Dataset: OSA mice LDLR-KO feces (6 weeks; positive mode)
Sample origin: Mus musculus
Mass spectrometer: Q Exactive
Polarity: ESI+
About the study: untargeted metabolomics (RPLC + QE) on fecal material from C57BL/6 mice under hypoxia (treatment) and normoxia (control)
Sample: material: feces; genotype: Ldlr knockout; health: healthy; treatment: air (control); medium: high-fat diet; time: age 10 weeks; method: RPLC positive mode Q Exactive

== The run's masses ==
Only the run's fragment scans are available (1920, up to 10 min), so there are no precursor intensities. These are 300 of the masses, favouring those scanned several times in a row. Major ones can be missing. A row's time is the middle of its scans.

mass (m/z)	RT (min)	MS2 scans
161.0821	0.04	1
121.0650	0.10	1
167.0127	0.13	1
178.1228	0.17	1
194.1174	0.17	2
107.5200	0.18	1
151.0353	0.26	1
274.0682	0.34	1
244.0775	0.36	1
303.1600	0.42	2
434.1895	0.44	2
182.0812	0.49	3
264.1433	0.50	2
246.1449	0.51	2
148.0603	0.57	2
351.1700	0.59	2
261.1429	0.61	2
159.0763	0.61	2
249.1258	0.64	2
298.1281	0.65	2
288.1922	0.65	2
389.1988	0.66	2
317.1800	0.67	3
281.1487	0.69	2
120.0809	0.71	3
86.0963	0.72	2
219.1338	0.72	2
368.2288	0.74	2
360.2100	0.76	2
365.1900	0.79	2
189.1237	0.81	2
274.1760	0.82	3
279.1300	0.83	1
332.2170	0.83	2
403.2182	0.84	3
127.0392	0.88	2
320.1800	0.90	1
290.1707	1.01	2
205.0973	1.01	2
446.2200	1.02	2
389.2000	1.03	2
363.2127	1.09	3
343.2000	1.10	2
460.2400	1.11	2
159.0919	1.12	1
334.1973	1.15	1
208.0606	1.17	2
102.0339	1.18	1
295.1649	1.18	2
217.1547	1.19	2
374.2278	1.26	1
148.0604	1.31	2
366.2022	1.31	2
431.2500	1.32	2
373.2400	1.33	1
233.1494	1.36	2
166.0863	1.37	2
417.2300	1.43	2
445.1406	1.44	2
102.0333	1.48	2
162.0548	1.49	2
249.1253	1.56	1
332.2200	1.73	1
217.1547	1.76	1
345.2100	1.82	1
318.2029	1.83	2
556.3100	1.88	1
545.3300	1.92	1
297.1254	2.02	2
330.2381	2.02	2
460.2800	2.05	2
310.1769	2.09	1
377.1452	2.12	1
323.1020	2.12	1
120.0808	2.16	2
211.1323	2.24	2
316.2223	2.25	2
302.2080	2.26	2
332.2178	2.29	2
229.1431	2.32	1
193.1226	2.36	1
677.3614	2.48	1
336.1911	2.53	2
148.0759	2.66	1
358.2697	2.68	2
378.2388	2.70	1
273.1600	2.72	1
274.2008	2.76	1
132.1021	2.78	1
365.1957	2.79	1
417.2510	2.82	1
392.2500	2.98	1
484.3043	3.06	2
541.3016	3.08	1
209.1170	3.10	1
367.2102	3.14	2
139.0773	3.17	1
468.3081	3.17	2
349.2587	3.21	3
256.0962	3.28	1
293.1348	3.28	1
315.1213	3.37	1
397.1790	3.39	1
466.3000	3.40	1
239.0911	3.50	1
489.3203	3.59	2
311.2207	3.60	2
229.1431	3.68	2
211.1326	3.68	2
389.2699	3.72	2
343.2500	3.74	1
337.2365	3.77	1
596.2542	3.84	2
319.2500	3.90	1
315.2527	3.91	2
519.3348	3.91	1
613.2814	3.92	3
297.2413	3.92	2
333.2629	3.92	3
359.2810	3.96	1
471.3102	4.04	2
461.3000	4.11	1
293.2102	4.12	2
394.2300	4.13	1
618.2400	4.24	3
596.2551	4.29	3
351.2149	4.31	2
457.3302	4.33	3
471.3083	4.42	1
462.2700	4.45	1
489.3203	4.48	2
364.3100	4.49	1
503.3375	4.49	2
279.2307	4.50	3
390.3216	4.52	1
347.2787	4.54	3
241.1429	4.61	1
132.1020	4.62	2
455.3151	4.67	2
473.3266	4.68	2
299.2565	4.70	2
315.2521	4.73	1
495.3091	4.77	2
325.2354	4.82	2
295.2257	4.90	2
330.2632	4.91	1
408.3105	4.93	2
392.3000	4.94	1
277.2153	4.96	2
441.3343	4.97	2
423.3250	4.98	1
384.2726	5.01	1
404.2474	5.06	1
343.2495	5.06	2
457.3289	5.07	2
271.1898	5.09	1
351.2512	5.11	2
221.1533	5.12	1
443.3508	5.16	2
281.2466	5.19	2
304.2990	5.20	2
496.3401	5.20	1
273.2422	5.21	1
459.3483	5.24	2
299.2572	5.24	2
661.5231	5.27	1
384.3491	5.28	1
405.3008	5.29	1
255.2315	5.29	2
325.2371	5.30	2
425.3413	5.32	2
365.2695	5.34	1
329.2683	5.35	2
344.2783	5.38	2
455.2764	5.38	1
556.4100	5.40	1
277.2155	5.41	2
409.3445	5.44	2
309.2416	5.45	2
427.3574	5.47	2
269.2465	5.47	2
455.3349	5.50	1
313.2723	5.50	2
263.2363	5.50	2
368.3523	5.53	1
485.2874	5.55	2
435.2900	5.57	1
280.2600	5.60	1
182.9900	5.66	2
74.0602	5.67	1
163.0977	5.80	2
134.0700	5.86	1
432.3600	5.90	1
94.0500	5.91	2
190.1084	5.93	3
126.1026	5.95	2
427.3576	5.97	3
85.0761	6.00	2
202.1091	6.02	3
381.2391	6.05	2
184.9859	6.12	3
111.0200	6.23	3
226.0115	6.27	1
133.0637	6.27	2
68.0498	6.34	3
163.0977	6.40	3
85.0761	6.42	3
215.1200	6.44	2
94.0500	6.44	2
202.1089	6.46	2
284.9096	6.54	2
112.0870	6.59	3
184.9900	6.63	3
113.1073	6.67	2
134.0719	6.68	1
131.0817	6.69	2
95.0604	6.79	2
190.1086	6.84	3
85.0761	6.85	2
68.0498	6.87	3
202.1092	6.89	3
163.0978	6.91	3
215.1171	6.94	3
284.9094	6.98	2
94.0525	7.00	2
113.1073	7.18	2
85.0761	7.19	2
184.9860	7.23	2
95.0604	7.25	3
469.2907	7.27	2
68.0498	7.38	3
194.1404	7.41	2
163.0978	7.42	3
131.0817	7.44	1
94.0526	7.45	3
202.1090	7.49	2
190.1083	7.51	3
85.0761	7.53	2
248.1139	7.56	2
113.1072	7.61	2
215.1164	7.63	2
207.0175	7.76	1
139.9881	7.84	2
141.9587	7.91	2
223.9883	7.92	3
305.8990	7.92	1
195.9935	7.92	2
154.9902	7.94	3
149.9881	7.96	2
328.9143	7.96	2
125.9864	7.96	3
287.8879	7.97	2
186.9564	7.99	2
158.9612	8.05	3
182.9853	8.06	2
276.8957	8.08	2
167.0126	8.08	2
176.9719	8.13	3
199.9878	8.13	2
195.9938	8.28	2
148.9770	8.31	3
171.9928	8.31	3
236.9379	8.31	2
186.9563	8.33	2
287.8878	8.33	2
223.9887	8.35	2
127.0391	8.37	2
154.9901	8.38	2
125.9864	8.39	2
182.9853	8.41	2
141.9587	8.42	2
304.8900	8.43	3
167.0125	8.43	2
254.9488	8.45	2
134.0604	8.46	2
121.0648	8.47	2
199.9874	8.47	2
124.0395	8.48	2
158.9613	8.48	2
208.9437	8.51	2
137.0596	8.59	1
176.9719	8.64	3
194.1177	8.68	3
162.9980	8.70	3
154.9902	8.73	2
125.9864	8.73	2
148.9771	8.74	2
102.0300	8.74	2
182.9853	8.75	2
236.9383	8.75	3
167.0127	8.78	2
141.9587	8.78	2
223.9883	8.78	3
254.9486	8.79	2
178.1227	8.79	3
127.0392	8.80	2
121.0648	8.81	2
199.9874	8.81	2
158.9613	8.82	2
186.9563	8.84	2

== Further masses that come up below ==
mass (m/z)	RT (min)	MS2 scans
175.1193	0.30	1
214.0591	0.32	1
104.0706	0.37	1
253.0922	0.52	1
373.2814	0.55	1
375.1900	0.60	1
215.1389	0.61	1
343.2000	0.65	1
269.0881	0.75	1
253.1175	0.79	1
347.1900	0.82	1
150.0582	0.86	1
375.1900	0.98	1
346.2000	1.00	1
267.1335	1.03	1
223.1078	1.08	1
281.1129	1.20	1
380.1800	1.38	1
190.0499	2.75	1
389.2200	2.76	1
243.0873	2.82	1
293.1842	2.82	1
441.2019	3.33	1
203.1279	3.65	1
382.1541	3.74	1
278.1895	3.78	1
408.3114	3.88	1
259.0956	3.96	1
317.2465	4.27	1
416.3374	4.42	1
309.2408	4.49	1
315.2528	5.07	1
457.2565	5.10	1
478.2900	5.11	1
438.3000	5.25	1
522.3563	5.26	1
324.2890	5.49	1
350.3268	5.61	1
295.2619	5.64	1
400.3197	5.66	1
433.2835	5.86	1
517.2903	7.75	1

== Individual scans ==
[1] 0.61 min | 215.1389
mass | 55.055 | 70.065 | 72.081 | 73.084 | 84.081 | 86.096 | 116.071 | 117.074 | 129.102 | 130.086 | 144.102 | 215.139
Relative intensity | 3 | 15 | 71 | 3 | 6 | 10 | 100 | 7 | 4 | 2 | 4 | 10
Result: Level 2: Valylproline | C10H18N2O3 | [M+H]+ | CC(C)C(N)C(=O)N1CCCC1C(=O)O. (Organic acids and derivatives / Carboxylic acids and derivatives).
Fragment ions:
  55.055: C4H7+
  70.065: C4H8N+ pyrrolinium (proline/pyrrolidine immonium)
  72.081: C4H10N+ valine immonium
  84.081: C5H10N+
  86.096: C5H12N+
  116.071: C5H10NO2+
  129.102: C6H13N2O+
  130.086: C6H12NO2+
  215.139: precursor

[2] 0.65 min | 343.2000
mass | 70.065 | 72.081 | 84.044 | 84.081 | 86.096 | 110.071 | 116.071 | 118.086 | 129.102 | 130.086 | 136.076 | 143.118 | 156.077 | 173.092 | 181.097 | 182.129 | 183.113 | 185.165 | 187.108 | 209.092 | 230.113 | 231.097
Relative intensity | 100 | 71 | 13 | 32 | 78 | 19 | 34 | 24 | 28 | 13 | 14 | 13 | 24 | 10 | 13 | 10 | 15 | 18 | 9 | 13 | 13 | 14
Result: [M+H]+ of C15H26N4O5; a weak lead is Leu-Asn-Pro, CC(C)CC(N)C(=O)NC(CC(N)=O)C(=O)N1CCCC1C(=O)O or something close to it. Estimated probability 0.51.
Fragment ions:
  70.065: C4H8N+
  72.081: C4H10N+
  84.044: C4H6NO+
  84.081: C5H10N+
  86.096: C5H12N+
  110.071: C5H8N3+
  116.071: C5H10NO2+
  118.086: C5H12NO2+
  129.102: C6H13N2O+
  130.086: C6H12NO2+
  136.076: C8H10NO+
  143.118: C7H15N2O+
  156.077: C6H10N3O2+
  173.092: C7H13N2O3+
  181.097: C9H13N2O2+
  182.129: C9H16N3O+
  183.113: C9H15N2O2+
  185.165: C10H21N2O+
  187.108: C8H15N2O3+
  209.092: C10H13N2O3+
  230.113: C9H16N3O4+
  231.097: C9H15N2O5+
Candidates for C15H26N4O5 [M+H]+, with the chance of each:
  Leu-Asn-Pro, CC(C)CC(N)C(=O)NC(CC(N)=O)C(=O)N1CCCC1C(=O)O 38%
  Ile-Asn-Pro, CCC(C)C(N)C(=O)NC(CC(N)=O)C(=O)N1CCCC1C(=O)O 7%
  none of these 55%

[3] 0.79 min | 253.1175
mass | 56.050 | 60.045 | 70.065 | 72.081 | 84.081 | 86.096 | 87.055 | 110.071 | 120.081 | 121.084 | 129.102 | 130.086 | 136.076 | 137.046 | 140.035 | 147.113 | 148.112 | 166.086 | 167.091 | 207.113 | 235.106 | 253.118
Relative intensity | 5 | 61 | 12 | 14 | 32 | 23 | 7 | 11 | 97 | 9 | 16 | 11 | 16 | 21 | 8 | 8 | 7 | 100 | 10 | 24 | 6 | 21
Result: C12H16N2O4, seen as [M+H]+. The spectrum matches Ser-phe, NC(CO)C(=O)NC(Cc1ccccc1)C(=O)O (MSI level 2). (Organic acids and derivatives / Carboxylic acids and derivatives).
Fragment ions:
  56.050: C3H6N+
  60.045: C2H6NO+
  70.065: C4H8N+
  72.081: C4H10N+
  84.081: C5H10N+
  86.096: C5H12N+
  87.055: C3H7N2O+
  120.081: C8H10N+ phenylalanine immonium
  129.102: C6H13N2O+
  130.086: C6H12NO2+
  136.076: C8H10NO+
  166.086: C9H12NO2+
  207.113: C11H15N2O2+
  235.106: C12H15N2O3+
  253.118: precursor

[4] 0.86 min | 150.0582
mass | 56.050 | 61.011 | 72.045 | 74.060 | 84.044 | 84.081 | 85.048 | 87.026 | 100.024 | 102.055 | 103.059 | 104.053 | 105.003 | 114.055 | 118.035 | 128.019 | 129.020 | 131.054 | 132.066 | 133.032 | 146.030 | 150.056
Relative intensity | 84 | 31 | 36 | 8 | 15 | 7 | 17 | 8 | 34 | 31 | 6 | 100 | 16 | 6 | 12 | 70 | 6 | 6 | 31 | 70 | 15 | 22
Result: Methionine, CSCCC(N)C(=O)O; C5H11NO2S, [M+H]+. No standard was run. Estimated probability 0.97. Class: Carboxylic acids and derivatives.
Fragment ions:
  56.050: C3H6N+
  61.011: C2H5S+
  72.045: C3H6NO+
  74.060: C3H8NO+
  84.044: C4H6NO+
  84.081: C5H10N+
  87.026: C4H7S+
  102.055: C4H8NO2+
  104.053: C4H10NS+
  114.055: C5H8NO2+
  133.032: C5H9O2S+
Candidates for C5H11NO2S [M+H]+, with the chance of each:
  Methionine, CSCCC(N)C(=O)O 97%
  none of these 3%

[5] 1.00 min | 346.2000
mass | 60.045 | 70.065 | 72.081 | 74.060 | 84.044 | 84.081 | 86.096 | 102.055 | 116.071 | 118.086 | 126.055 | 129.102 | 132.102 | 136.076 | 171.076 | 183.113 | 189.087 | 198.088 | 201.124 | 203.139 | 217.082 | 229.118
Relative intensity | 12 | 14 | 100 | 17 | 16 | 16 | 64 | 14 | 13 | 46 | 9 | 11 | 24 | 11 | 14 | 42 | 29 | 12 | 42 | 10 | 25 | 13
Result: [M+H]+ of C15H27N3O6; a weak lead is Glu-Val-Val, CC(C)C(NC(=O)C(NC(=O)C(N)CCC(=O)O)C(C)C)C(=O)O or something close to it. Estimated probability 0.58.
Fragment ions:
  60.045: C2H6NO+
  70.065: C4H8N+
  72.081: C4H10N+
  74.060: C3H8NO+
  84.044: C4H6NO+
  84.081: C5H10N+
  86.096: C5H12N+
  102.055: C4H8NO2+
  116.071: C5H10NO2+
  118.086: C5H12NO2+
  126.055: C6H8NO2+
  129.102: C6H13N2O+
  132.102: C6H14NO2+
  136.076: C8H10NO+
  171.076: C7H11N2O3+
  183.113: C9H15N2O2+
  189.087: C7H13N2O4+
  198.088: C8H12N3O3+
  201.124: C9H17N2O3+
  203.139: C9H19N2O3+
  217.082: C8H13N2O5+
  229.118: C10H17N2O4+

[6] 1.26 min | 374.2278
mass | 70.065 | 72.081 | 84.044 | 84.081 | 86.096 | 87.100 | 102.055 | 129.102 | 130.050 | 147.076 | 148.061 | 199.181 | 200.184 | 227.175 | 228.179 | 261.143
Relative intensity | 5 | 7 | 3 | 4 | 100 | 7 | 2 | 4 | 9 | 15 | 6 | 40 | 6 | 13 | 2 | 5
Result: [M+H]+ of C17H31N3O6; a weak lead is Ile-Ile-Glu, CCC(C)C(N)C(=O)NC(C(=O)NC(CCC(=O)O)C(=O)O)C(C)CC or something close to it. Estimated probability 0.51.
Fragment ions:
  70.065: C4H8N+
  72.081: C4H10N+
  86.096: C5H12N+
  130.050: C5H8NO3+
  147.076: C5H11N2O3+
  148.061: C5H10NO4+
  199.181: C11H23N2O+
  227.175: C12H23N2O2+
  261.143: C11H21N2O5+
Candidates for C17H31N3O6 [M+H]+, with the chance of each:
  Ile-Ile-Glu, CCC(C)C(N)C(=O)NC(C(=O)NC(CCC(=O)O)C(=O)O)C(C)CC 16%
  Leu-Leu-Glu, CC(C)CC(N)C(=O)NC(CC(C)C)C(=O)NC(CCC(=O)O)C(=O)O 10%
  Ile-Leu-Glu, CCC(C)C(N)C(=O)NC(CC(C)C)C(=O)NC(CCC(=O)O)C(=O)O 7%
  Leu-Ile-Glu, CCC(C)C(NC(=O)C(N)CC(C)C)C(=O)NC(CCC(=O)O)C(=O)O 5%
  none of these 62%

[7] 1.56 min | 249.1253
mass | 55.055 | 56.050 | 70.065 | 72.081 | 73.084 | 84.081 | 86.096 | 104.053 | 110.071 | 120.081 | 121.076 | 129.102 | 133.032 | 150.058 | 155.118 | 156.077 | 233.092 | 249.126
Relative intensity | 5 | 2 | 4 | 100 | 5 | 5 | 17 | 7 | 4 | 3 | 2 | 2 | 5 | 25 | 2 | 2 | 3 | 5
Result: C10H20N2O3S, [M+H]+, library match (level 2). SMILES C(=O)(O)C(CCSC)NC(=O)C(N)C(C)C.
Fragment ions:
  55.055: C4H7+
  56.050: C3H6N+
  70.065: C4H8N+
  72.081: C4H10N+ valine immonium
  84.081: C5H10N+
  86.096: C5H12N+
  104.053: C4H10NS+
  133.032: C5H9O2S+
  150.058: C5H12NO2S+
  155.118: C8H15N2O+
  249.126: precursor

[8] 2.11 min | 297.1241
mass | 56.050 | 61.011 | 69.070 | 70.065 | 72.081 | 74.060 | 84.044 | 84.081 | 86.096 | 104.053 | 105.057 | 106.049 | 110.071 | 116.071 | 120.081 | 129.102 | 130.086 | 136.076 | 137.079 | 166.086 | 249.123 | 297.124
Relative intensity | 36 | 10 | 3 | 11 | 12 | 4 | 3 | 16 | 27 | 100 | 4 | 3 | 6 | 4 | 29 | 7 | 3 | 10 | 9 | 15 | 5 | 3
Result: C14H20N2O3S, [M+H]+: H-Met-Phe-OH or an isomer (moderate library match). CSCCC(N)C(=O)NC(Cc1ccccc1)C(=O)O.
Fragment ions:
  56.050: C3H6N+
  61.011: C2H5S+
  70.065: C4H8N+
  72.081: C4H10N+
  74.060: C3H8NO+
  84.044: C4H6NO+
  84.081: C5H10N+
  86.096: C5H12N+
  104.053: C4H10NS+
  116.071: C5H10NO2+
  120.081: C8H10N+
  166.086: C9H12NO2+
  249.123: C13H17N2O3+
  297.124: precursor

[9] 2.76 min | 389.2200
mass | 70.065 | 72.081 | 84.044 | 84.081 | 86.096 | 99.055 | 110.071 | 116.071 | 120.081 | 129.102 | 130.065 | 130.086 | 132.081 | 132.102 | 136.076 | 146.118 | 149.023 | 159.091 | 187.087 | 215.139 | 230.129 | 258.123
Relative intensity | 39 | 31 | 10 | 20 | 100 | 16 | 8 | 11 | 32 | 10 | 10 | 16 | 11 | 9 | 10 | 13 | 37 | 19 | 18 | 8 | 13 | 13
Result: [M+H]+ of C20H28N4O4; a weak lead is CCC(C)C(NC(=O)C(C)N)C(=O)NC(Cc1c[nH]c2ccccc12)C(=O)O or something close to it. Estimated probability 0.50.
Fragment ions:
  70.065: C4H8N+
  72.081: C4H10N+
  84.044: C4H6NO+
  84.081: C5H10N+
  86.096: C5H12N+
  99.055: C4H7N2O+
  110.071: C5H8N3+
  116.071: C5H10NO2+
  120.081: C8H10N+
  129.102: C6H13N2O+
  130.065: C9H8N+
  130.086: C6H12NO2+
  132.081: C9H10N+
  132.102: C6H14NO2+
  136.076: C8H10NO+
  146.118: C7H16NO2+
  149.023: C8H5O3+
  159.091: C10H11N2+
  187.087: C11H11N2O+
  215.139: C10H19N2O3+
  230.129: C13H16N3O+
  258.123: C14H16N3O2+

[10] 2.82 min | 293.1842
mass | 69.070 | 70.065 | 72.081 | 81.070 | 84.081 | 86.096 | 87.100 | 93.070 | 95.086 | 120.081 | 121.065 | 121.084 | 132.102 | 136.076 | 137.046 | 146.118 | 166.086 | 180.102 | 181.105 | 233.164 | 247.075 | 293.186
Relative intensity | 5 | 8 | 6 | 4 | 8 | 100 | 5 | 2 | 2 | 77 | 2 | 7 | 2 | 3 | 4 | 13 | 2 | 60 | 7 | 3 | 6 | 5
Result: [M+H]+ of C16H24N2O3; a weak lead is COC(=O)C(Cc1ccccc1)NC(=O)C(N)CC(C)C or something close to it. Estimated probability 0.67. Class: Carboxylic acids and derivatives.
Fragment ions:
  69.070: C5H9+
  70.065: C4H8N+
  72.081: C4H10N+
  84.081: C5H10N+
  86.096: C5H12N+
  120.081: C8H10N+
  146.118: C7H16NO2+
  180.102: C10H14NO2+
  293.186: precursor

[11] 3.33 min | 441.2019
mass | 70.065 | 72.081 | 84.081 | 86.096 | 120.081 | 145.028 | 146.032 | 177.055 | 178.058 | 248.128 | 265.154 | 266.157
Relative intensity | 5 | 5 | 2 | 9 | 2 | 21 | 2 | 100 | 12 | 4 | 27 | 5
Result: Formula C24H28N2O6, ion [M+H]+. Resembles Diferuloyl putrescine (COc1cc(C=CC(=O)NCCCCNC(=O)C=Cc2ccc(O)c(OC)c2)ccc1O) but not peak for peak; possibly an isomer. Belongs to Benzenoids > Phenols.
Fragment ions:
  145.028: C9H5O2+
  177.055: C10H9O3+
  248.128: C14H18NO3+
  265.154: C14H21N2O3+

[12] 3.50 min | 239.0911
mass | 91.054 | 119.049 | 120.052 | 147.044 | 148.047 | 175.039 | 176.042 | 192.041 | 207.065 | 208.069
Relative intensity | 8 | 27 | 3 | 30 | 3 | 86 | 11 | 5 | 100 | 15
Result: Likely Methyl sinapate, COC(=O)C=Cc1cc(OC)c(O)c(OC)c1 (C12H14O5, [M+H]+). Estimated probability 0.76.
Fragment ions:
  91.054: C7H7+ benzyl/tropylium
  119.049: C8H7O+
  147.044: C9H7O2+ coumaroyl acylium
  175.039: C10H7O3+
  207.065: C11H11O4+
Candidates for C12H14O5 [M+H]+, with the chance of each:
  Methyl sinapate, COC(=O)C=Cc1cc(OC)c(O)c(OC)c1 76%
  methyl 5-hydroxy-4-methoxy-2-(1-methoxyethenyl)benzoate, C=C(OC)c1cc(OC)c(O)cc1C(=O)OC 7%
  none of these 17%

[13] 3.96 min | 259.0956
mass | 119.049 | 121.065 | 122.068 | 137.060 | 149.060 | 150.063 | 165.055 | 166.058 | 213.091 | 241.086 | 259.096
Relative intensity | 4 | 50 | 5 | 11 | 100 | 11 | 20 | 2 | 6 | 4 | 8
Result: Likely O-Desmethylangolensin, CC(C(=O)c1ccc(O)cc1O)c1ccc(O)cc1 (C15H14O4, [M+H]+). Estimated probability 0.86. Class: Stilbenes.
Fragment ions:
  121.065: C8H9O+
  137.060: C8H9O2+
  149.060: C9H9O2+
  165.055: C9H9O3+
  213.091: C14H13O2+
  259.096: precursor
Candidates for C15H14O4 [M+H]+, with the chance of each:
  O-Desmethylangolensin, CC(C(=O)c1ccc(O)cc1O)c1ccc(O)cc1 86%
  none of these 14%

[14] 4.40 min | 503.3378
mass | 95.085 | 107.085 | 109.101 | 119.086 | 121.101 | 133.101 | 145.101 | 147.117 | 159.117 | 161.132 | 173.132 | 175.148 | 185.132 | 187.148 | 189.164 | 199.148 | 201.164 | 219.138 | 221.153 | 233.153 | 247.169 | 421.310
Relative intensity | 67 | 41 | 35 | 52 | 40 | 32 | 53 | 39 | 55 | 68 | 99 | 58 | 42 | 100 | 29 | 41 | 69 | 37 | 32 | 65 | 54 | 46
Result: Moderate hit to ilexgeninA, CC1CCC2(C(=O)O)CCC3(C)C(=CCC4C5(C)CCC(O)C(C)(C(=O)O)C5CCC43C)C2C1(C)O; C30H46O6 as [M+H]+. The formula is firmer than the structure.
Fragment ions:
  95.085: C7H11+
  107.085: C8H11+
  109.101: C8H13+
  119.086: C9H11+
  133.101: C10H13+
  145.101: C11H13+
  147.117: C11H15+
  159.117: C12H15+
  161.132: C12H17+
  173.132: C13H17+
  175.148: C13H19+
  185.132: C14H17+
  187.148: C14H19+
  189.164: C14H21+
  199.148: C15H19+
  201.164: C15H21+
  219.138: C14H19O2+
  221.153: C14H21O2+
  247.169: C16H23O2+
  421.310: C29H41O2+

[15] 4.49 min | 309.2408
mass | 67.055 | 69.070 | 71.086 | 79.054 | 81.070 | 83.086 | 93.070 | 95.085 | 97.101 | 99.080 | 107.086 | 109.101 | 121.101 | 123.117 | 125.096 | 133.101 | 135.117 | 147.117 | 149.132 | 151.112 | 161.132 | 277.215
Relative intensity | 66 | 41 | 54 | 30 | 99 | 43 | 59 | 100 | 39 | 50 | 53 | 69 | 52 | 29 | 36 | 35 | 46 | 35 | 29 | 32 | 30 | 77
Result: A weak lead: FA 18:3;O methyl ester, C19H32O3, [M+H]+. Estimated probability 0.63.
Fragment ions:
  67.055: C5H7+
  69.070: C5H9+
  71.086: C5H11+
  79.054: C6H7+
  81.070: C6H9+
  83.086: C6H11+
  93.070: C7H9+
  95.085: C7H11+
  97.101: C7H13+
  99.080: C6H11O+
  107.086: C8H11+
  109.101: C8H13+
  123.117: C9H15+
  125.096: C8H13O+
  133.101: C10H13+
  135.117: C10H15+
  147.117: C11H15+
  149.132: C11H17+
  151.112: C10H15O+
  161.132: C12H17+
  277.215: C18H29O2+

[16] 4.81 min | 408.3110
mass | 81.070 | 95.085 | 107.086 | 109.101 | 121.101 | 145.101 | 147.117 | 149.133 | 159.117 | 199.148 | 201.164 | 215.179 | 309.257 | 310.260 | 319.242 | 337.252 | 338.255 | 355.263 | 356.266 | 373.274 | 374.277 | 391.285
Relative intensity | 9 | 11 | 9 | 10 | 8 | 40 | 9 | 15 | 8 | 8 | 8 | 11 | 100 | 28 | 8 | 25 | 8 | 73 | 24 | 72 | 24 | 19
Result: [M+NH4]+ of C24H38O4. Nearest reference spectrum 12-Ketolithocholic acid, CC(CCC(=O)O)C1CCC2C3CCC4CC(O)CCC4(C)C3CC(=O)C12C; the fit is partial, so an isomer is as likely.
Fragment ions:
  81.070: C6H9+
  95.085: C7H11+
  107.086: C8H11+
  109.101: C8H13+
  145.101: C11H13+
  147.117: C11H15+
  149.133: C11H17+
  159.117: C12H15+
  199.148: C15H19+
  201.164: C15H21+
  215.179: C16H23+
  309.257: C23H33+
  337.252: C24H33O+
  355.263: C24H35O2+
  373.274: C24H37O3+
  391.285: C24H39O4+

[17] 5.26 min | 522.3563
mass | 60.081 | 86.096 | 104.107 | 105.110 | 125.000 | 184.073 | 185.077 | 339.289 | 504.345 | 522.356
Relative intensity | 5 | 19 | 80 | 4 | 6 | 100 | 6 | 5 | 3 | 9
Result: lysophosphatidylcholine; LPC 18:1; C26H52NO7P; [M+H]+.
Fragment ions:
  60.081: C3H10N+
  86.096: C5H12N+
  104.107: C5H14NO+
  125.000: C2H6O4P+
  184.073: C5H15NO4P+
  339.289: C21H39O3+
  522.356: precursor

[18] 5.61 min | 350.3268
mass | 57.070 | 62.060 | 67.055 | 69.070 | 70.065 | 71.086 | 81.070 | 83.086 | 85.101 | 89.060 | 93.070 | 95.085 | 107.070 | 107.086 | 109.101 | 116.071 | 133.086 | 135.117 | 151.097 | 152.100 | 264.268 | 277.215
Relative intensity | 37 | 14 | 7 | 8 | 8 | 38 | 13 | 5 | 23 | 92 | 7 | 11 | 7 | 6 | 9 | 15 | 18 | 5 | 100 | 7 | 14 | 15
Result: [M+NH4]+ of C19H40O4; a weak lead is 2-[2-(2-tridecoxyethoxy)ethoxy]ethanol, CCCCCCCCCCCCCOCCOCCOCCO or something close to it. Estimated probability 0.55.
Fragment ions:
  57.070: C4H9+
  67.055: C5H7+
  69.070: C5H9+
  71.086: C5H11+
  81.070: C6H9+
  83.086: C6H11+
  85.101: C6H13+
  93.070: C7H9+
  95.085: C7H11+
  107.070: C4H11O3+
  107.086: C8H11+
  109.101: C8H13+
  135.117: C10H15+
  151.097: C6H15O4+
  264.268: C18H34N+

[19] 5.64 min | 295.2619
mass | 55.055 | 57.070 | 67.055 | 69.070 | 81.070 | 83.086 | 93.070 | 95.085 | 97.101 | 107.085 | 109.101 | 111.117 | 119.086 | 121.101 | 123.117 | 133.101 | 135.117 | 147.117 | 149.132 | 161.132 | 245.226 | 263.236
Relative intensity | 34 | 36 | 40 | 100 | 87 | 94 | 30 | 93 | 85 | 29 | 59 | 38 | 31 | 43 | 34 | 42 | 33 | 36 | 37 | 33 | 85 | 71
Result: A weak lead: FA 18:1;O methyl ester, C19H36O3, [M+H-H2O]+. Estimated probability 0.66.
Fragment ions:
  55.055: C4H7+
  57.070: C4H9+
  67.055: C5H7+
  69.070: C5H9+
  81.070: C6H9+
  83.086: C6H11+
  93.070: C7H9+
  95.085: C7H11+
  97.101: C7H13+
  107.085: C8H11+
  109.101: C8H13+
  111.117: C8H15+
  119.086: C9H11+
  123.117: C9H15+
  133.101: C10H13+
  135.117: C10H15+
  147.117: C11H15+
  149.132: C11H17+
  161.132: C12H17+
  245.226: C18H29+
  263.236: C18H31O+

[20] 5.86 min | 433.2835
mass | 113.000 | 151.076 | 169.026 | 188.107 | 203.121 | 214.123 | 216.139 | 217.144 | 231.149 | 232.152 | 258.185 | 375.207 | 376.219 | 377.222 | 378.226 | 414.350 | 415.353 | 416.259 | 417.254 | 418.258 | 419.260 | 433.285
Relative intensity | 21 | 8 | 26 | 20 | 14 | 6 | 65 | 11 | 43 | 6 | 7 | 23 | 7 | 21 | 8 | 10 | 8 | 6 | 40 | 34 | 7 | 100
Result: Likely CCOc1ccc2c(c1)C(C)=CC(C)(C)N2c1cc(OCC)cc2c1NC(C)(C)C=C2C (C28H36N2O2, [M+H]+). Estimated probability 0.73.
Fragment ions:
  151.076: C9H11O2+
  188.107: C12H14NO+
  214.123: C14H16NO+
  216.139: C14H18NO+
  231.149: C14H19N2O+
  258.185: C17H24NO+
  375.207: C24H27N2O2+
  377.222: C24H29N2O2+
  416.259: C28H34NO2+
  417.254: C27H33N2O2+
  433.285: precursor
Candidates for C28H36N2O2 [M+H]+, with the chance of each:
  CCOc1ccc2c(c1)C(C)=CC(C)(C)N2c1cc(OCC)cc2c1NC(C)(C)C=C2C 73%
  none of these 27%

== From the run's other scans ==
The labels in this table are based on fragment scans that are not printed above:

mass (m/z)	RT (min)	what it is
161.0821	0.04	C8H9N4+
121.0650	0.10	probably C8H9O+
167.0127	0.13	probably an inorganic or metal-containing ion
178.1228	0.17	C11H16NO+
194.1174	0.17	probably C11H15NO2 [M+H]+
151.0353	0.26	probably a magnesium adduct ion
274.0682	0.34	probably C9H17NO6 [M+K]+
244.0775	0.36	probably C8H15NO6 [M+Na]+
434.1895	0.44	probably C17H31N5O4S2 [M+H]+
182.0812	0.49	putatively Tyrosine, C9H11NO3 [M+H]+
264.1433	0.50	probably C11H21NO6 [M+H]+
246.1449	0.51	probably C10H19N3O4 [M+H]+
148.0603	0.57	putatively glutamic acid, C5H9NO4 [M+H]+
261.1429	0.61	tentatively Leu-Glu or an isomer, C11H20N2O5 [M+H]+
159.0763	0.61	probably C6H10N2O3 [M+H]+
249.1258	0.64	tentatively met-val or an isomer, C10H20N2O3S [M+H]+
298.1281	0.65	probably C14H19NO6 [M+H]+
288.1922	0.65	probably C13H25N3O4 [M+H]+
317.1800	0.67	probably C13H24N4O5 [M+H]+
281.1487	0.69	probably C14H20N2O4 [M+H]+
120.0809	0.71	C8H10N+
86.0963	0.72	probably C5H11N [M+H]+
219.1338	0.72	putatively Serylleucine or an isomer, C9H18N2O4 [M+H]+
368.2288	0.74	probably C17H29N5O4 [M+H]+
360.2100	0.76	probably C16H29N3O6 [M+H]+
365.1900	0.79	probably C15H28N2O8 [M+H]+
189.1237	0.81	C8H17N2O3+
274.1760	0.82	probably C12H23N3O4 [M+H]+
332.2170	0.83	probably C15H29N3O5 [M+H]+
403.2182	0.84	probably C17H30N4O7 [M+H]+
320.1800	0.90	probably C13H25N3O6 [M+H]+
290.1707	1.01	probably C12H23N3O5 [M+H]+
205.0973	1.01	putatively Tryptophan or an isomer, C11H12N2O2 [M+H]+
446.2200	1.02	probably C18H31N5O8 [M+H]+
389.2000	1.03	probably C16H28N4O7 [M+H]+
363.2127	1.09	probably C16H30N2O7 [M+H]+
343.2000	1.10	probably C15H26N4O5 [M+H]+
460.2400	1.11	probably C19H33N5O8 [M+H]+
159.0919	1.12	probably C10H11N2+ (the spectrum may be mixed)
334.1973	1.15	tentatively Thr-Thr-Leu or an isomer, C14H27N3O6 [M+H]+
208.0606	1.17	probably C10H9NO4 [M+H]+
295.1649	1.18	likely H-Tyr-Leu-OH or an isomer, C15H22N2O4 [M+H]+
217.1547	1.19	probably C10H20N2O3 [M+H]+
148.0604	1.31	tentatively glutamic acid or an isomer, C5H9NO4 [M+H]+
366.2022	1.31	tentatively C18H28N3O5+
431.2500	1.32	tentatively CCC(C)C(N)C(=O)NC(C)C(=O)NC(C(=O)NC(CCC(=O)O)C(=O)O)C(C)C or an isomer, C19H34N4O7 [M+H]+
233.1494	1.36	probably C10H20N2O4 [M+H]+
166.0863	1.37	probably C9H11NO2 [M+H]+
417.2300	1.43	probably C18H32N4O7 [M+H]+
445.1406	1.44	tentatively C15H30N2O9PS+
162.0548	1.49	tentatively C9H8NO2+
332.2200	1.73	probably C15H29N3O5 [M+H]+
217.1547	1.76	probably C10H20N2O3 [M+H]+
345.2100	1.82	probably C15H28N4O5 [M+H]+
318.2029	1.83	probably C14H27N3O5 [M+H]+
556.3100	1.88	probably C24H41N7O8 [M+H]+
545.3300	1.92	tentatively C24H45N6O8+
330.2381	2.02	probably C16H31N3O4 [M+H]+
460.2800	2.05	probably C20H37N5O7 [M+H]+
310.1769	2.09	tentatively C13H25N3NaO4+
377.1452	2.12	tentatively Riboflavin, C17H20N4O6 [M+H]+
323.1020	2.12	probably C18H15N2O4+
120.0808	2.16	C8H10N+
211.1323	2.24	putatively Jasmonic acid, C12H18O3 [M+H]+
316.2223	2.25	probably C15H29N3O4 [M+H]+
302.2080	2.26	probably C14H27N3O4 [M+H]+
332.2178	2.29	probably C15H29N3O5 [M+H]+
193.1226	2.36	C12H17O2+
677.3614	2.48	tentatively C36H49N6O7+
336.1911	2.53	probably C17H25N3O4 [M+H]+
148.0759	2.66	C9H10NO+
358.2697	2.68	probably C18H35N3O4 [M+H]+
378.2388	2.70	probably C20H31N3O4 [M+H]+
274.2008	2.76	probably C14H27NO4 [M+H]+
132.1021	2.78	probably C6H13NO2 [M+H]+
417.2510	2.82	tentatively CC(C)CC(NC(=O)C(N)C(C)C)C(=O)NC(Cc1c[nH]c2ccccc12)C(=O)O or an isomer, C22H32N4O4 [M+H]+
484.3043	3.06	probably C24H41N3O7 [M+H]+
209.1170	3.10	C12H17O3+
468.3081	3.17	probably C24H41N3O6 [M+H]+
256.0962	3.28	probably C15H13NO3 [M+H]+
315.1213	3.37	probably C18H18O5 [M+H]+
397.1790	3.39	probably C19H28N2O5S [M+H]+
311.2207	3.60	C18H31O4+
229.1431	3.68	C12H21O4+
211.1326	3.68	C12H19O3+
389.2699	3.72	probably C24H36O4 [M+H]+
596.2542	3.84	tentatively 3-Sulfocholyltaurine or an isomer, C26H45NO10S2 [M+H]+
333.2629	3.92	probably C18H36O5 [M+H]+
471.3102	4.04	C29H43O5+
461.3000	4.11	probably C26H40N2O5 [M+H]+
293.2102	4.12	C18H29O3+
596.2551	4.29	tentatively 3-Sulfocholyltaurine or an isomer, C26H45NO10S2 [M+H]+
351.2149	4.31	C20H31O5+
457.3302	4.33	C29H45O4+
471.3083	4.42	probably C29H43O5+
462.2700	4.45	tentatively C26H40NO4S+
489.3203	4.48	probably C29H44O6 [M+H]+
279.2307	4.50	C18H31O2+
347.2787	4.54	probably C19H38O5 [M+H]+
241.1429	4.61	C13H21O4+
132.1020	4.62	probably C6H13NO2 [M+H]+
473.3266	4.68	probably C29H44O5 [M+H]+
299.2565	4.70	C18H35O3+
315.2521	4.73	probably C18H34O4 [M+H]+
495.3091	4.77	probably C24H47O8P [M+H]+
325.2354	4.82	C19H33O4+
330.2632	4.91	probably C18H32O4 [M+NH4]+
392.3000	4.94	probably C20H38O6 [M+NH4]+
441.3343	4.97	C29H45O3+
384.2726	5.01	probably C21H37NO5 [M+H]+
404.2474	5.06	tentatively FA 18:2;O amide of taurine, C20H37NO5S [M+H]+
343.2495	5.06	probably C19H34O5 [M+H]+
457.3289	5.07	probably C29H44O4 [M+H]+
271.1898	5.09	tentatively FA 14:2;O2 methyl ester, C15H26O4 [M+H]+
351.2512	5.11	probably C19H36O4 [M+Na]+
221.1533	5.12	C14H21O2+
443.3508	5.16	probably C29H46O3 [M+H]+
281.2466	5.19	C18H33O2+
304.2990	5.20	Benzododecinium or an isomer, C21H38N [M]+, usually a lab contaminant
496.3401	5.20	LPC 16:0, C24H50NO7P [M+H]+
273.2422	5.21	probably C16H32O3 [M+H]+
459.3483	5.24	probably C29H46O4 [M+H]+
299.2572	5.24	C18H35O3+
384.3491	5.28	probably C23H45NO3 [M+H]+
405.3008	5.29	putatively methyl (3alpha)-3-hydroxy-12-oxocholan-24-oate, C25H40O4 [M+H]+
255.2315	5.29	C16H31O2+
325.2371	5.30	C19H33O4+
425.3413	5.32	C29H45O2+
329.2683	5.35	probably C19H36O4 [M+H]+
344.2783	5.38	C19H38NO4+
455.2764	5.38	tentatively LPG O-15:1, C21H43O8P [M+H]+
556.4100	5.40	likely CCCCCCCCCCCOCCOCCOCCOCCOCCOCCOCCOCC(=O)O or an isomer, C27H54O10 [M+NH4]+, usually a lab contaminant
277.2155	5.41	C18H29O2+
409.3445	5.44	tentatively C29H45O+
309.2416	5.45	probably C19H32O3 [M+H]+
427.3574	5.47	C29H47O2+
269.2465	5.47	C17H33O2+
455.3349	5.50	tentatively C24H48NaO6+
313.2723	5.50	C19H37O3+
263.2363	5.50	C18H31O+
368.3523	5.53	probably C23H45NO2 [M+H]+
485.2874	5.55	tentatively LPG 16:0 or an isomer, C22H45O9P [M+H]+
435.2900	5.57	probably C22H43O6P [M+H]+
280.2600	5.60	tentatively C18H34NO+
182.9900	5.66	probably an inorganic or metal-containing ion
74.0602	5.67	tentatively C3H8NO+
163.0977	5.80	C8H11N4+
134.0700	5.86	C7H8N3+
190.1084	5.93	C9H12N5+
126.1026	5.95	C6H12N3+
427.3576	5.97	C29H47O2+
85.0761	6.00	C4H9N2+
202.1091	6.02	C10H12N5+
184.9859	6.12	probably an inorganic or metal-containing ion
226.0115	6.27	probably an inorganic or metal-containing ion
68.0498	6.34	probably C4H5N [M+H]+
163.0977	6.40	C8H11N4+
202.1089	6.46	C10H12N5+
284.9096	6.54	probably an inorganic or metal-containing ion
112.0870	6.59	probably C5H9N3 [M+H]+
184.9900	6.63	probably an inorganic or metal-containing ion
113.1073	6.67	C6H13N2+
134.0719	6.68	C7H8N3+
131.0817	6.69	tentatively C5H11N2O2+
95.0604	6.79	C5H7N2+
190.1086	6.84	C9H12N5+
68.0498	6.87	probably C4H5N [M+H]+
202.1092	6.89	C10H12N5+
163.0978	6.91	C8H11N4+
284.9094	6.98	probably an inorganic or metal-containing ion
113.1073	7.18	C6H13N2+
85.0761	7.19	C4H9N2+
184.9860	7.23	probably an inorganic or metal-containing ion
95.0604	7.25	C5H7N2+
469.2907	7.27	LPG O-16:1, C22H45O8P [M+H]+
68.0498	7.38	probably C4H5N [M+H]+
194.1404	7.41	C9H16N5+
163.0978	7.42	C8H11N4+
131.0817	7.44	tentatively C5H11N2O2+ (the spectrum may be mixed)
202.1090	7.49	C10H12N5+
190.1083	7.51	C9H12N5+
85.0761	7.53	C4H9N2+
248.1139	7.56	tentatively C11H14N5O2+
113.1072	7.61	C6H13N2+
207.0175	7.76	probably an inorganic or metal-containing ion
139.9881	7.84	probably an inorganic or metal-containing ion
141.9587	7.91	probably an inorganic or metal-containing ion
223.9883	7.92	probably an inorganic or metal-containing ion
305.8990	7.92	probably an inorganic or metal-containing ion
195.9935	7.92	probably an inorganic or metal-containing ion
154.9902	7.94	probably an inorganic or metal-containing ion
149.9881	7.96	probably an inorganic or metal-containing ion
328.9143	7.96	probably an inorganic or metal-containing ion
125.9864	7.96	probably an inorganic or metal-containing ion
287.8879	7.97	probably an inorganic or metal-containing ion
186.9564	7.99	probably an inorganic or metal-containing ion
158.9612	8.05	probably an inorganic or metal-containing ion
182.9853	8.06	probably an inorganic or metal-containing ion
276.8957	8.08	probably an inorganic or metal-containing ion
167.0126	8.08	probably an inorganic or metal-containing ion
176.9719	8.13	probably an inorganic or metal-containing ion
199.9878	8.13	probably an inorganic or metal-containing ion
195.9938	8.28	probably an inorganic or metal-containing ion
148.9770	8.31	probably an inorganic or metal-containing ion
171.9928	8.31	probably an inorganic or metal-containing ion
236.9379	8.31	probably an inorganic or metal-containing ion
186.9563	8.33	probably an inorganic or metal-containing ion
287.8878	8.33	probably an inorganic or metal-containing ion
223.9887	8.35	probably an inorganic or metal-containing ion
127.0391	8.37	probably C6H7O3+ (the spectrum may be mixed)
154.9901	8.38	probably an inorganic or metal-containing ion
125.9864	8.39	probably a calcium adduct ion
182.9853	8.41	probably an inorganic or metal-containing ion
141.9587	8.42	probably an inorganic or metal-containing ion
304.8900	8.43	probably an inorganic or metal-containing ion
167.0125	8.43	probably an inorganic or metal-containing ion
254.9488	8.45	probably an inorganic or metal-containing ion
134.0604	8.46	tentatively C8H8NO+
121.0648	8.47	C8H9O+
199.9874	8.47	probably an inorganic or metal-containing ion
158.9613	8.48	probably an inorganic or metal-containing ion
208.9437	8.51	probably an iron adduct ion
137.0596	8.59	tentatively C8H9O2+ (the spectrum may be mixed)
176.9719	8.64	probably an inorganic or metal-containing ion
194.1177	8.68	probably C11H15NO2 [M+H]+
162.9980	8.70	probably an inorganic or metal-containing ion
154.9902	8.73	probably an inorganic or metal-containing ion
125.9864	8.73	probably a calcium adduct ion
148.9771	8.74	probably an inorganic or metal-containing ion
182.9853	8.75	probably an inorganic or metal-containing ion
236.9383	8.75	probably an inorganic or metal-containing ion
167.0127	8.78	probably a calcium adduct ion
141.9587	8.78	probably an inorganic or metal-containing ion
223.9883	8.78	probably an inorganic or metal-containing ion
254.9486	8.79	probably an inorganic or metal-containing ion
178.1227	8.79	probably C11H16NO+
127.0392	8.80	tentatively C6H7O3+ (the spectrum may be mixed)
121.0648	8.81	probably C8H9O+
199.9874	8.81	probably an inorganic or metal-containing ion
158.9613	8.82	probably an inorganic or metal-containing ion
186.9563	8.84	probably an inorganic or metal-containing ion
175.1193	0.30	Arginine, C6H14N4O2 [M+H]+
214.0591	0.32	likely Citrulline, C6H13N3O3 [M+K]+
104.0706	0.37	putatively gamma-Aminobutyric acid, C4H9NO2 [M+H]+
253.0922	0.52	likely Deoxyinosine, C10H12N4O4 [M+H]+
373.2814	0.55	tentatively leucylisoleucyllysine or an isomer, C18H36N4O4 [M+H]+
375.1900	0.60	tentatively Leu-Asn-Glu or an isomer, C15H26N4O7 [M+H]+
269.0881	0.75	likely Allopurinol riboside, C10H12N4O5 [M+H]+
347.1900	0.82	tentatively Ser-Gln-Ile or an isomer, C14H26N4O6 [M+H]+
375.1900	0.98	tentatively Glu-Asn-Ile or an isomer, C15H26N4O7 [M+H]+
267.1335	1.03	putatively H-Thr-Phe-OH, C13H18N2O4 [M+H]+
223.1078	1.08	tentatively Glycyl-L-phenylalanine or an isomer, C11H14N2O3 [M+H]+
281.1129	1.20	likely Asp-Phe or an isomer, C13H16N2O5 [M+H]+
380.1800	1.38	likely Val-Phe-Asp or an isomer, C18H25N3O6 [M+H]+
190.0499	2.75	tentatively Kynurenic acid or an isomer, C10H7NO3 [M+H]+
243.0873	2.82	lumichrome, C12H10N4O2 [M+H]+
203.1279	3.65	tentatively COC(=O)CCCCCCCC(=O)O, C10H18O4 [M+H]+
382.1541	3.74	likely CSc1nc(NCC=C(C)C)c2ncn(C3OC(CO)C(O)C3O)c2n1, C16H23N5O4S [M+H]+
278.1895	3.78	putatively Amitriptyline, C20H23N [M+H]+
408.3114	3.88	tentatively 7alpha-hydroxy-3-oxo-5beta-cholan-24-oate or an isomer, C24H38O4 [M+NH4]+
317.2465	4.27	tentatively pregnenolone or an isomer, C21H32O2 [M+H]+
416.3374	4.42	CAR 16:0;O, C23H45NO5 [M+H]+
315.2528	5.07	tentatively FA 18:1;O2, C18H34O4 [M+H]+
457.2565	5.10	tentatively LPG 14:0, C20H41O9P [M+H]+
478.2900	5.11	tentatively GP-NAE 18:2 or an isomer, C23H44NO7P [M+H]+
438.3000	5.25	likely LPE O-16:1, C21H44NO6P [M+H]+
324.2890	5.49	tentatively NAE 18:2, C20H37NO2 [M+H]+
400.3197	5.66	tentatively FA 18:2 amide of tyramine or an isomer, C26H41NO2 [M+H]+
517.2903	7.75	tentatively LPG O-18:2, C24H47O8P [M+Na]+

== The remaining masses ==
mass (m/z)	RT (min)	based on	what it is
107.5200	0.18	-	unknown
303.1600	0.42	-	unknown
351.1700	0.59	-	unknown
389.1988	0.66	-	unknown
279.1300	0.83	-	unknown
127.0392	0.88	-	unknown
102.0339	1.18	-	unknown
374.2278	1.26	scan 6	tentatively Ile-Ile-Glu or an isomer, C17H31N3O6 [M+H]+
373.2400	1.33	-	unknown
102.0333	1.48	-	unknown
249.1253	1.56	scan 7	putatively CSCCC(NC(=O)C(N)C(C)C)C(=O)O, C10H20N2O3S [M+H]+
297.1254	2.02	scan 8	tentatively H-Met-Phe-OH or an isomer, C14H20N2O3S [M+H]+
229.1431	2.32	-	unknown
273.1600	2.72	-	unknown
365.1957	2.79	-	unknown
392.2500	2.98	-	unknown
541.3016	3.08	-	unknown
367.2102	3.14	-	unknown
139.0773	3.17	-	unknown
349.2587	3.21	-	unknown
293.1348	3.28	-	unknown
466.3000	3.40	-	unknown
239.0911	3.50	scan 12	likely Methyl sinapate, C12H14O5 [M+H]+
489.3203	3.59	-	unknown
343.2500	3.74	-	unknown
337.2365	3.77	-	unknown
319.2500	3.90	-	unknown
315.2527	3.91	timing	probably [M+H-H2O]+ of the molecule that gives 333.2629 (C18H36O5)
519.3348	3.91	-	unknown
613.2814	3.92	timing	probably [M+NH4]+ of the molecule that gives 596.2542 (tentatively 3-Sulfocholyltaurine or an isomer)
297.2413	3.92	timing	probably [M+H-2H2O]+ of the molecule that gives 333.2629 (C18H36O5)
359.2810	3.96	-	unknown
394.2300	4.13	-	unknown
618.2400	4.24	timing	probably [M+Na]+ of the molecule that gives 596.2551 (tentatively 3-Sulfocholyltaurine or an isomer)
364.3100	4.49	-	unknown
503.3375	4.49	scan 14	tentatively ilexgeninA or an isomer, C30H46O6 [M+H]+
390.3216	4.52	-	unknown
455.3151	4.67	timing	probably [M+H-H2O]+ of the molecule that gives 473.3266 (C29H44O5)
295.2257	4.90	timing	probably [M+H-H2O]+ of the molecule that gives 330.2632 (C18H32O4)
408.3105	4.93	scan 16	tentatively 12-Ketolithocholic acid or an isomer, C24H38O4 [M+NH4]+
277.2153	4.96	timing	probably [M+H-2H2O]+ of the molecule that gives 330.2632 (C18H32O4)
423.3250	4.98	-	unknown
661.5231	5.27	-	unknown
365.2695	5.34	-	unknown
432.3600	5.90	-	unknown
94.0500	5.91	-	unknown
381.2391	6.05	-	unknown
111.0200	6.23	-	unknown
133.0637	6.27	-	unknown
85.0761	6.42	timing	probably [M+NH4]+ of the molecule that gives 68.0498 (C4H5N)
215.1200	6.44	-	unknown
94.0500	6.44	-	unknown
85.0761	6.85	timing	probably [M+NH4]+ of the molecule that gives 68.0498 (C4H5N)
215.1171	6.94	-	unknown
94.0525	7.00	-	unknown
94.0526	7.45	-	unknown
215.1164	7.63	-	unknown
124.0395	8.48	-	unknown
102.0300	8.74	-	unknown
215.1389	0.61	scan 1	putatively Valylproline, C10H18N2O3 [M+H]+
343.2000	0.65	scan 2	tentatively Leu-Asn-Pro or an isomer, C15H26N4O5 [M+H]+
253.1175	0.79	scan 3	putatively Ser-phe, C12H16N2O4 [M+H]+
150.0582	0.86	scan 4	Methionine, C5H11NO2S [M+H]+
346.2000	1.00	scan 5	tentatively Glu-Val-Val or an isomer, C15H27N3O6 [M+H]+
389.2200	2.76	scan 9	tentatively CCC(C)C(NC(=O)C(C)N)C(=O)NC(Cc1c[nH]c2ccccc12)C(=O)O or an isomer, C20H28N4O4 [M+H]+
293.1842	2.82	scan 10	tentatively COC(=O)C(Cc1ccccc1)NC(=O)C(N)CC(C)C or an isomer, C16H24N2O3 [M+H]+
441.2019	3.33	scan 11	tentatively Diferuloyl putrescine or an isomer, C24H28N2O6 [M+H]+
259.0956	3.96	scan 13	likely O-Desmethylangolensin, C15H14O4 [M+H]+
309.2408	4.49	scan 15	tentatively FA 18:3;O methyl ester, C19H32O3 [M+H]+
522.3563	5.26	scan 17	LPC 18:1, C26H52NO7P [M+H]+
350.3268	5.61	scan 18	tentatively 2-[2-(2-tridecoxyethoxy)ethoxy]ethanol or an isomer, C19H40O4 [M+NH4]+, usually a lab contaminant
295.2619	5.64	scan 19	tentatively FA 18:1;O methyl ester, C19H36O3 [M+H-H2O]+
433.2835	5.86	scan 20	likely CCOc1ccc2c(c1)C(C)=CC(C)(C)N2c1cc(OCC)cc2c1NC(C)(C)C=C2C, C28H36N2O2 [M+H]+, usually a lab contaminant

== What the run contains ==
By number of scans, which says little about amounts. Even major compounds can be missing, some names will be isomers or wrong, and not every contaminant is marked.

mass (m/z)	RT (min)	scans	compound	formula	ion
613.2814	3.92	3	tentatively 3-Sulfocholyltaurine or an isomer	C26H45NO10S2	probably [M+NH4]+
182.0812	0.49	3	putatively Tyrosine	C9H11NO3	[M+H]+
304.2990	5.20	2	Benzododecinium or an isomer, usually a lab contaminant	C21H38N	[M]+
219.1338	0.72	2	putatively Serylleucine or an isomer	C9H18N2O4	[M+H]+
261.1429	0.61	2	tentatively Leu-Glu or an isomer	C11H20N2O5	[M+H]+
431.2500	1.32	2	tentatively CCC(C)C(N)C(=O)NC(C)C(=O)NC(C(=O)NC(CCC(=O)O)C(=O)O)C(C)C or an isomer	C19H34N4O7	[M+H]+
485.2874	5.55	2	tentatively LPG 16:0 or an isomer	C22H45O9P	[M+H]+
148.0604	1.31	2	tentatively glutamic acid or an isomer	C5H9NO4	[M+H]+
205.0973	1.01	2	putatively Tryptophan or an isomer	C11H12N2O2	[M+H]+
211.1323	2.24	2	putatively Jasmonic acid	C12H18O3	[M+H]+
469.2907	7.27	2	LPG O-16:1	C22H45O8P	[M+H]+
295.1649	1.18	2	likely H-Tyr-Leu-OH or an isomer	C15H22N2O4	[M+H]+
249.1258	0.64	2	tentatively met-val or an isomer	C10H20N2O3S	[M+H]+
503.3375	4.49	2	tentatively ilexgeninA or an isomer	C30H46O6	[M+H]+
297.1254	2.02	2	tentatively H-Met-Phe-OH or an isomer	C14H20N2O3S	[M+H]+
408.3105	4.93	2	tentatively 12-Ketolithocholic acid or an isomer	C24H38O4	[M+NH4]+
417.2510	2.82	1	tentatively CC(C)CC(NC(=O)C(N)C(C)C)C(=O)NC(Cc1c[nH]c2ccccc12)C(=O)O or an isomer	C22H32N4O4	[M+H]+
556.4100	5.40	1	likely CCCCCCCCCCCOCCOCCOCCOCCOCCOCCOCCOCC(=O)O or an isomer, usually a lab contaminant	C27H54O10	[M+NH4]+
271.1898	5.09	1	tentatively FA 14:2;O2 methyl ester	C15H26O4	[M+H]+
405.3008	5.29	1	putatively methyl (3alpha)-3-hydroxy-12-oxocholan-24-oate	C25H40O4	[M+H]+
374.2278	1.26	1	tentatively Ile-Ile-Glu or an isomer	C17H31N3O6	[M+H]+
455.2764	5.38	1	tentatively LPG O-15:1	C21H43O8P	[M+H]+
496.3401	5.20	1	LPC 16:0	C24H50NO7P	[M+H]+
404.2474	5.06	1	tentatively FA 18:2;O amide of taurine	C20H37NO5S	[M+H]+
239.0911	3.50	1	likely Methyl sinapate	C12H14O5	[M+H]+
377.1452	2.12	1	tentatively Riboflavin	C17H20N4O6	[M+H]+
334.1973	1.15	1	tentatively Thr-Thr-Leu or an isomer	C14H27N3O6	[M+H]+
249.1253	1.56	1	putatively CSCCC(NC(=O)C(N)C(C)C)C(=O)O	C10H20N2O3S	[M+H]+
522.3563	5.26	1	LPC 18:1	C26H52NO7P	[M+H]+
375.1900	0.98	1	tentatively Glu-Asn-Ile or an isomer	C15H26N4O7	[M+H]+
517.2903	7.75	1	tentatively LPG O-18:2	C24H47O8P	[M+Na]+
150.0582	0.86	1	Methionine	C5H11NO2S	[M+H]+
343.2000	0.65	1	tentatively Leu-Asn-Pro or an isomer	C15H26N4O5	[M+H]+
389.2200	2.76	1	tentatively CCC(C)C(NC(=O)C(C)N)C(=O)NC(Cc1c[nH]c2ccccc12)C(=O)O or an isomer	C20H28N4O4	[M+H]+
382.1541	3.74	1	likely CSc1nc(NCC=C(C)C)c2ncn(C3OC(CO)C(O)C3O)c2n1	C16H23N5O4S	[M+H]+
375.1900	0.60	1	tentatively Leu-Asn-Glu or an isomer	C15H26N4O7	[M+H]+
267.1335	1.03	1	putatively H-Thr-Phe-OH	C13H18N2O4	[M+H]+
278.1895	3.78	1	putatively Amitriptyline	C20H23N	[M+H]+
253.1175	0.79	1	putatively Ser-phe	C12H16N2O4	[M+H]+
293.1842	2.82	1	tentatively COC(=O)C(Cc1ccccc1)NC(=O)C(N)CC(C)C or an isomer	C16H24N2O3	[M+H]+
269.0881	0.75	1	likely Allopurinol riboside	C10H12N4O5	[M+H]+
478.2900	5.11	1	tentatively GP-NAE 18:2 or an isomer	C23H44NO7P	[M+H]+
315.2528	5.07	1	tentatively FA 18:1;O2	C18H34O4	[M+H]+
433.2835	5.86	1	likely CCOc1ccc2c(c1)C(C)=CC(C)(C)N2c1cc(OCC)cc2c1NC(C)(C)C=C2C, usually a lab contaminant	C28H36N2O2	[M+H]+
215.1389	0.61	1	putatively Valylproline	C10H18N2O3	[M+H]+
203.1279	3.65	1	tentatively COC(=O)CCCCCCCC(=O)O	C10H18O4	[M+H]+
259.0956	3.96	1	likely O-Desmethylangolensin	C15H14O4	[M+H]+
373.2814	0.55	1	tentatively leucylisoleucyllysine or an isomer	C18H36N4O4	[M+H]+
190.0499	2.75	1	tentatively Kynurenic acid or an isomer	C10H7NO3	[M+H]+
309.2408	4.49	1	tentatively FA 18:3;O methyl ester	C19H32O3	[M+H]+
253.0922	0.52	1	likely Deoxyinosine	C10H12N4O4	[M+H]+
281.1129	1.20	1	likely Asp-Phe or an isomer	C13H16N2O5	[M+H]+
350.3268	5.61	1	tentatively 2-[2-(2-tridecoxyethoxy)ethoxy]ethanol or an isomer, usually a lab contaminant	C19H40O4	[M+NH4]+
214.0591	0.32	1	likely Citrulline	C6H13N3O3	[M+K]+
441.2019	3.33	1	tentatively Diferuloyl putrescine or an isomer	C24H28N2O6	[M+H]+
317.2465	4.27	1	tentatively pregnenolone or an isomer	C21H32O2	[M+H]+
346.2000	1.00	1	tentatively Glu-Val-Val or an isomer	C15H27N3O6	[M+H]+
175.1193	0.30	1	Arginine	C6H14N4O2	[M+H]+
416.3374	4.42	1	CAR 16:0;O	C23H45NO5	[M+H]+
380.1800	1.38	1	likely Val-Phe-Asp or an isomer	C18H25N3O6	[M+H]+
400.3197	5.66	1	tentatively FA 18:2 amide of tyramine or an isomer	C26H41NO2	[M+H]+
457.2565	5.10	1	tentatively LPG 14:0	C20H41O9P	[M+H]+
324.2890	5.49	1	tentatively NAE 18:2	C20H37NO2	[M+H]+
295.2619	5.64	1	tentatively FA 18:1;O methyl ester	C19H36O3	[M+H-H2O]+
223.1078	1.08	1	tentatively Glycyl-L-phenylalanine or an isomer	C11H14N2O3	[M+H]+
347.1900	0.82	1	tentatively Ser-Gln-Ile or an isomer	C14H26N4O6	[M+H]+
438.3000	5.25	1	likely LPE O-16:1	C21H44NO6P	[M+H]+
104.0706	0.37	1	putatively gamma-Aminobutyric acid	C4H9NO2	[M+H]+
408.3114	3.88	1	tentatively 7alpha-hydroxy-3-oxo-5beta-cholan-24-oate or an isomer	C24H38O4	[M+NH4]+
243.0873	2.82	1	lumichrome	C12H10N4O2	[M+H]+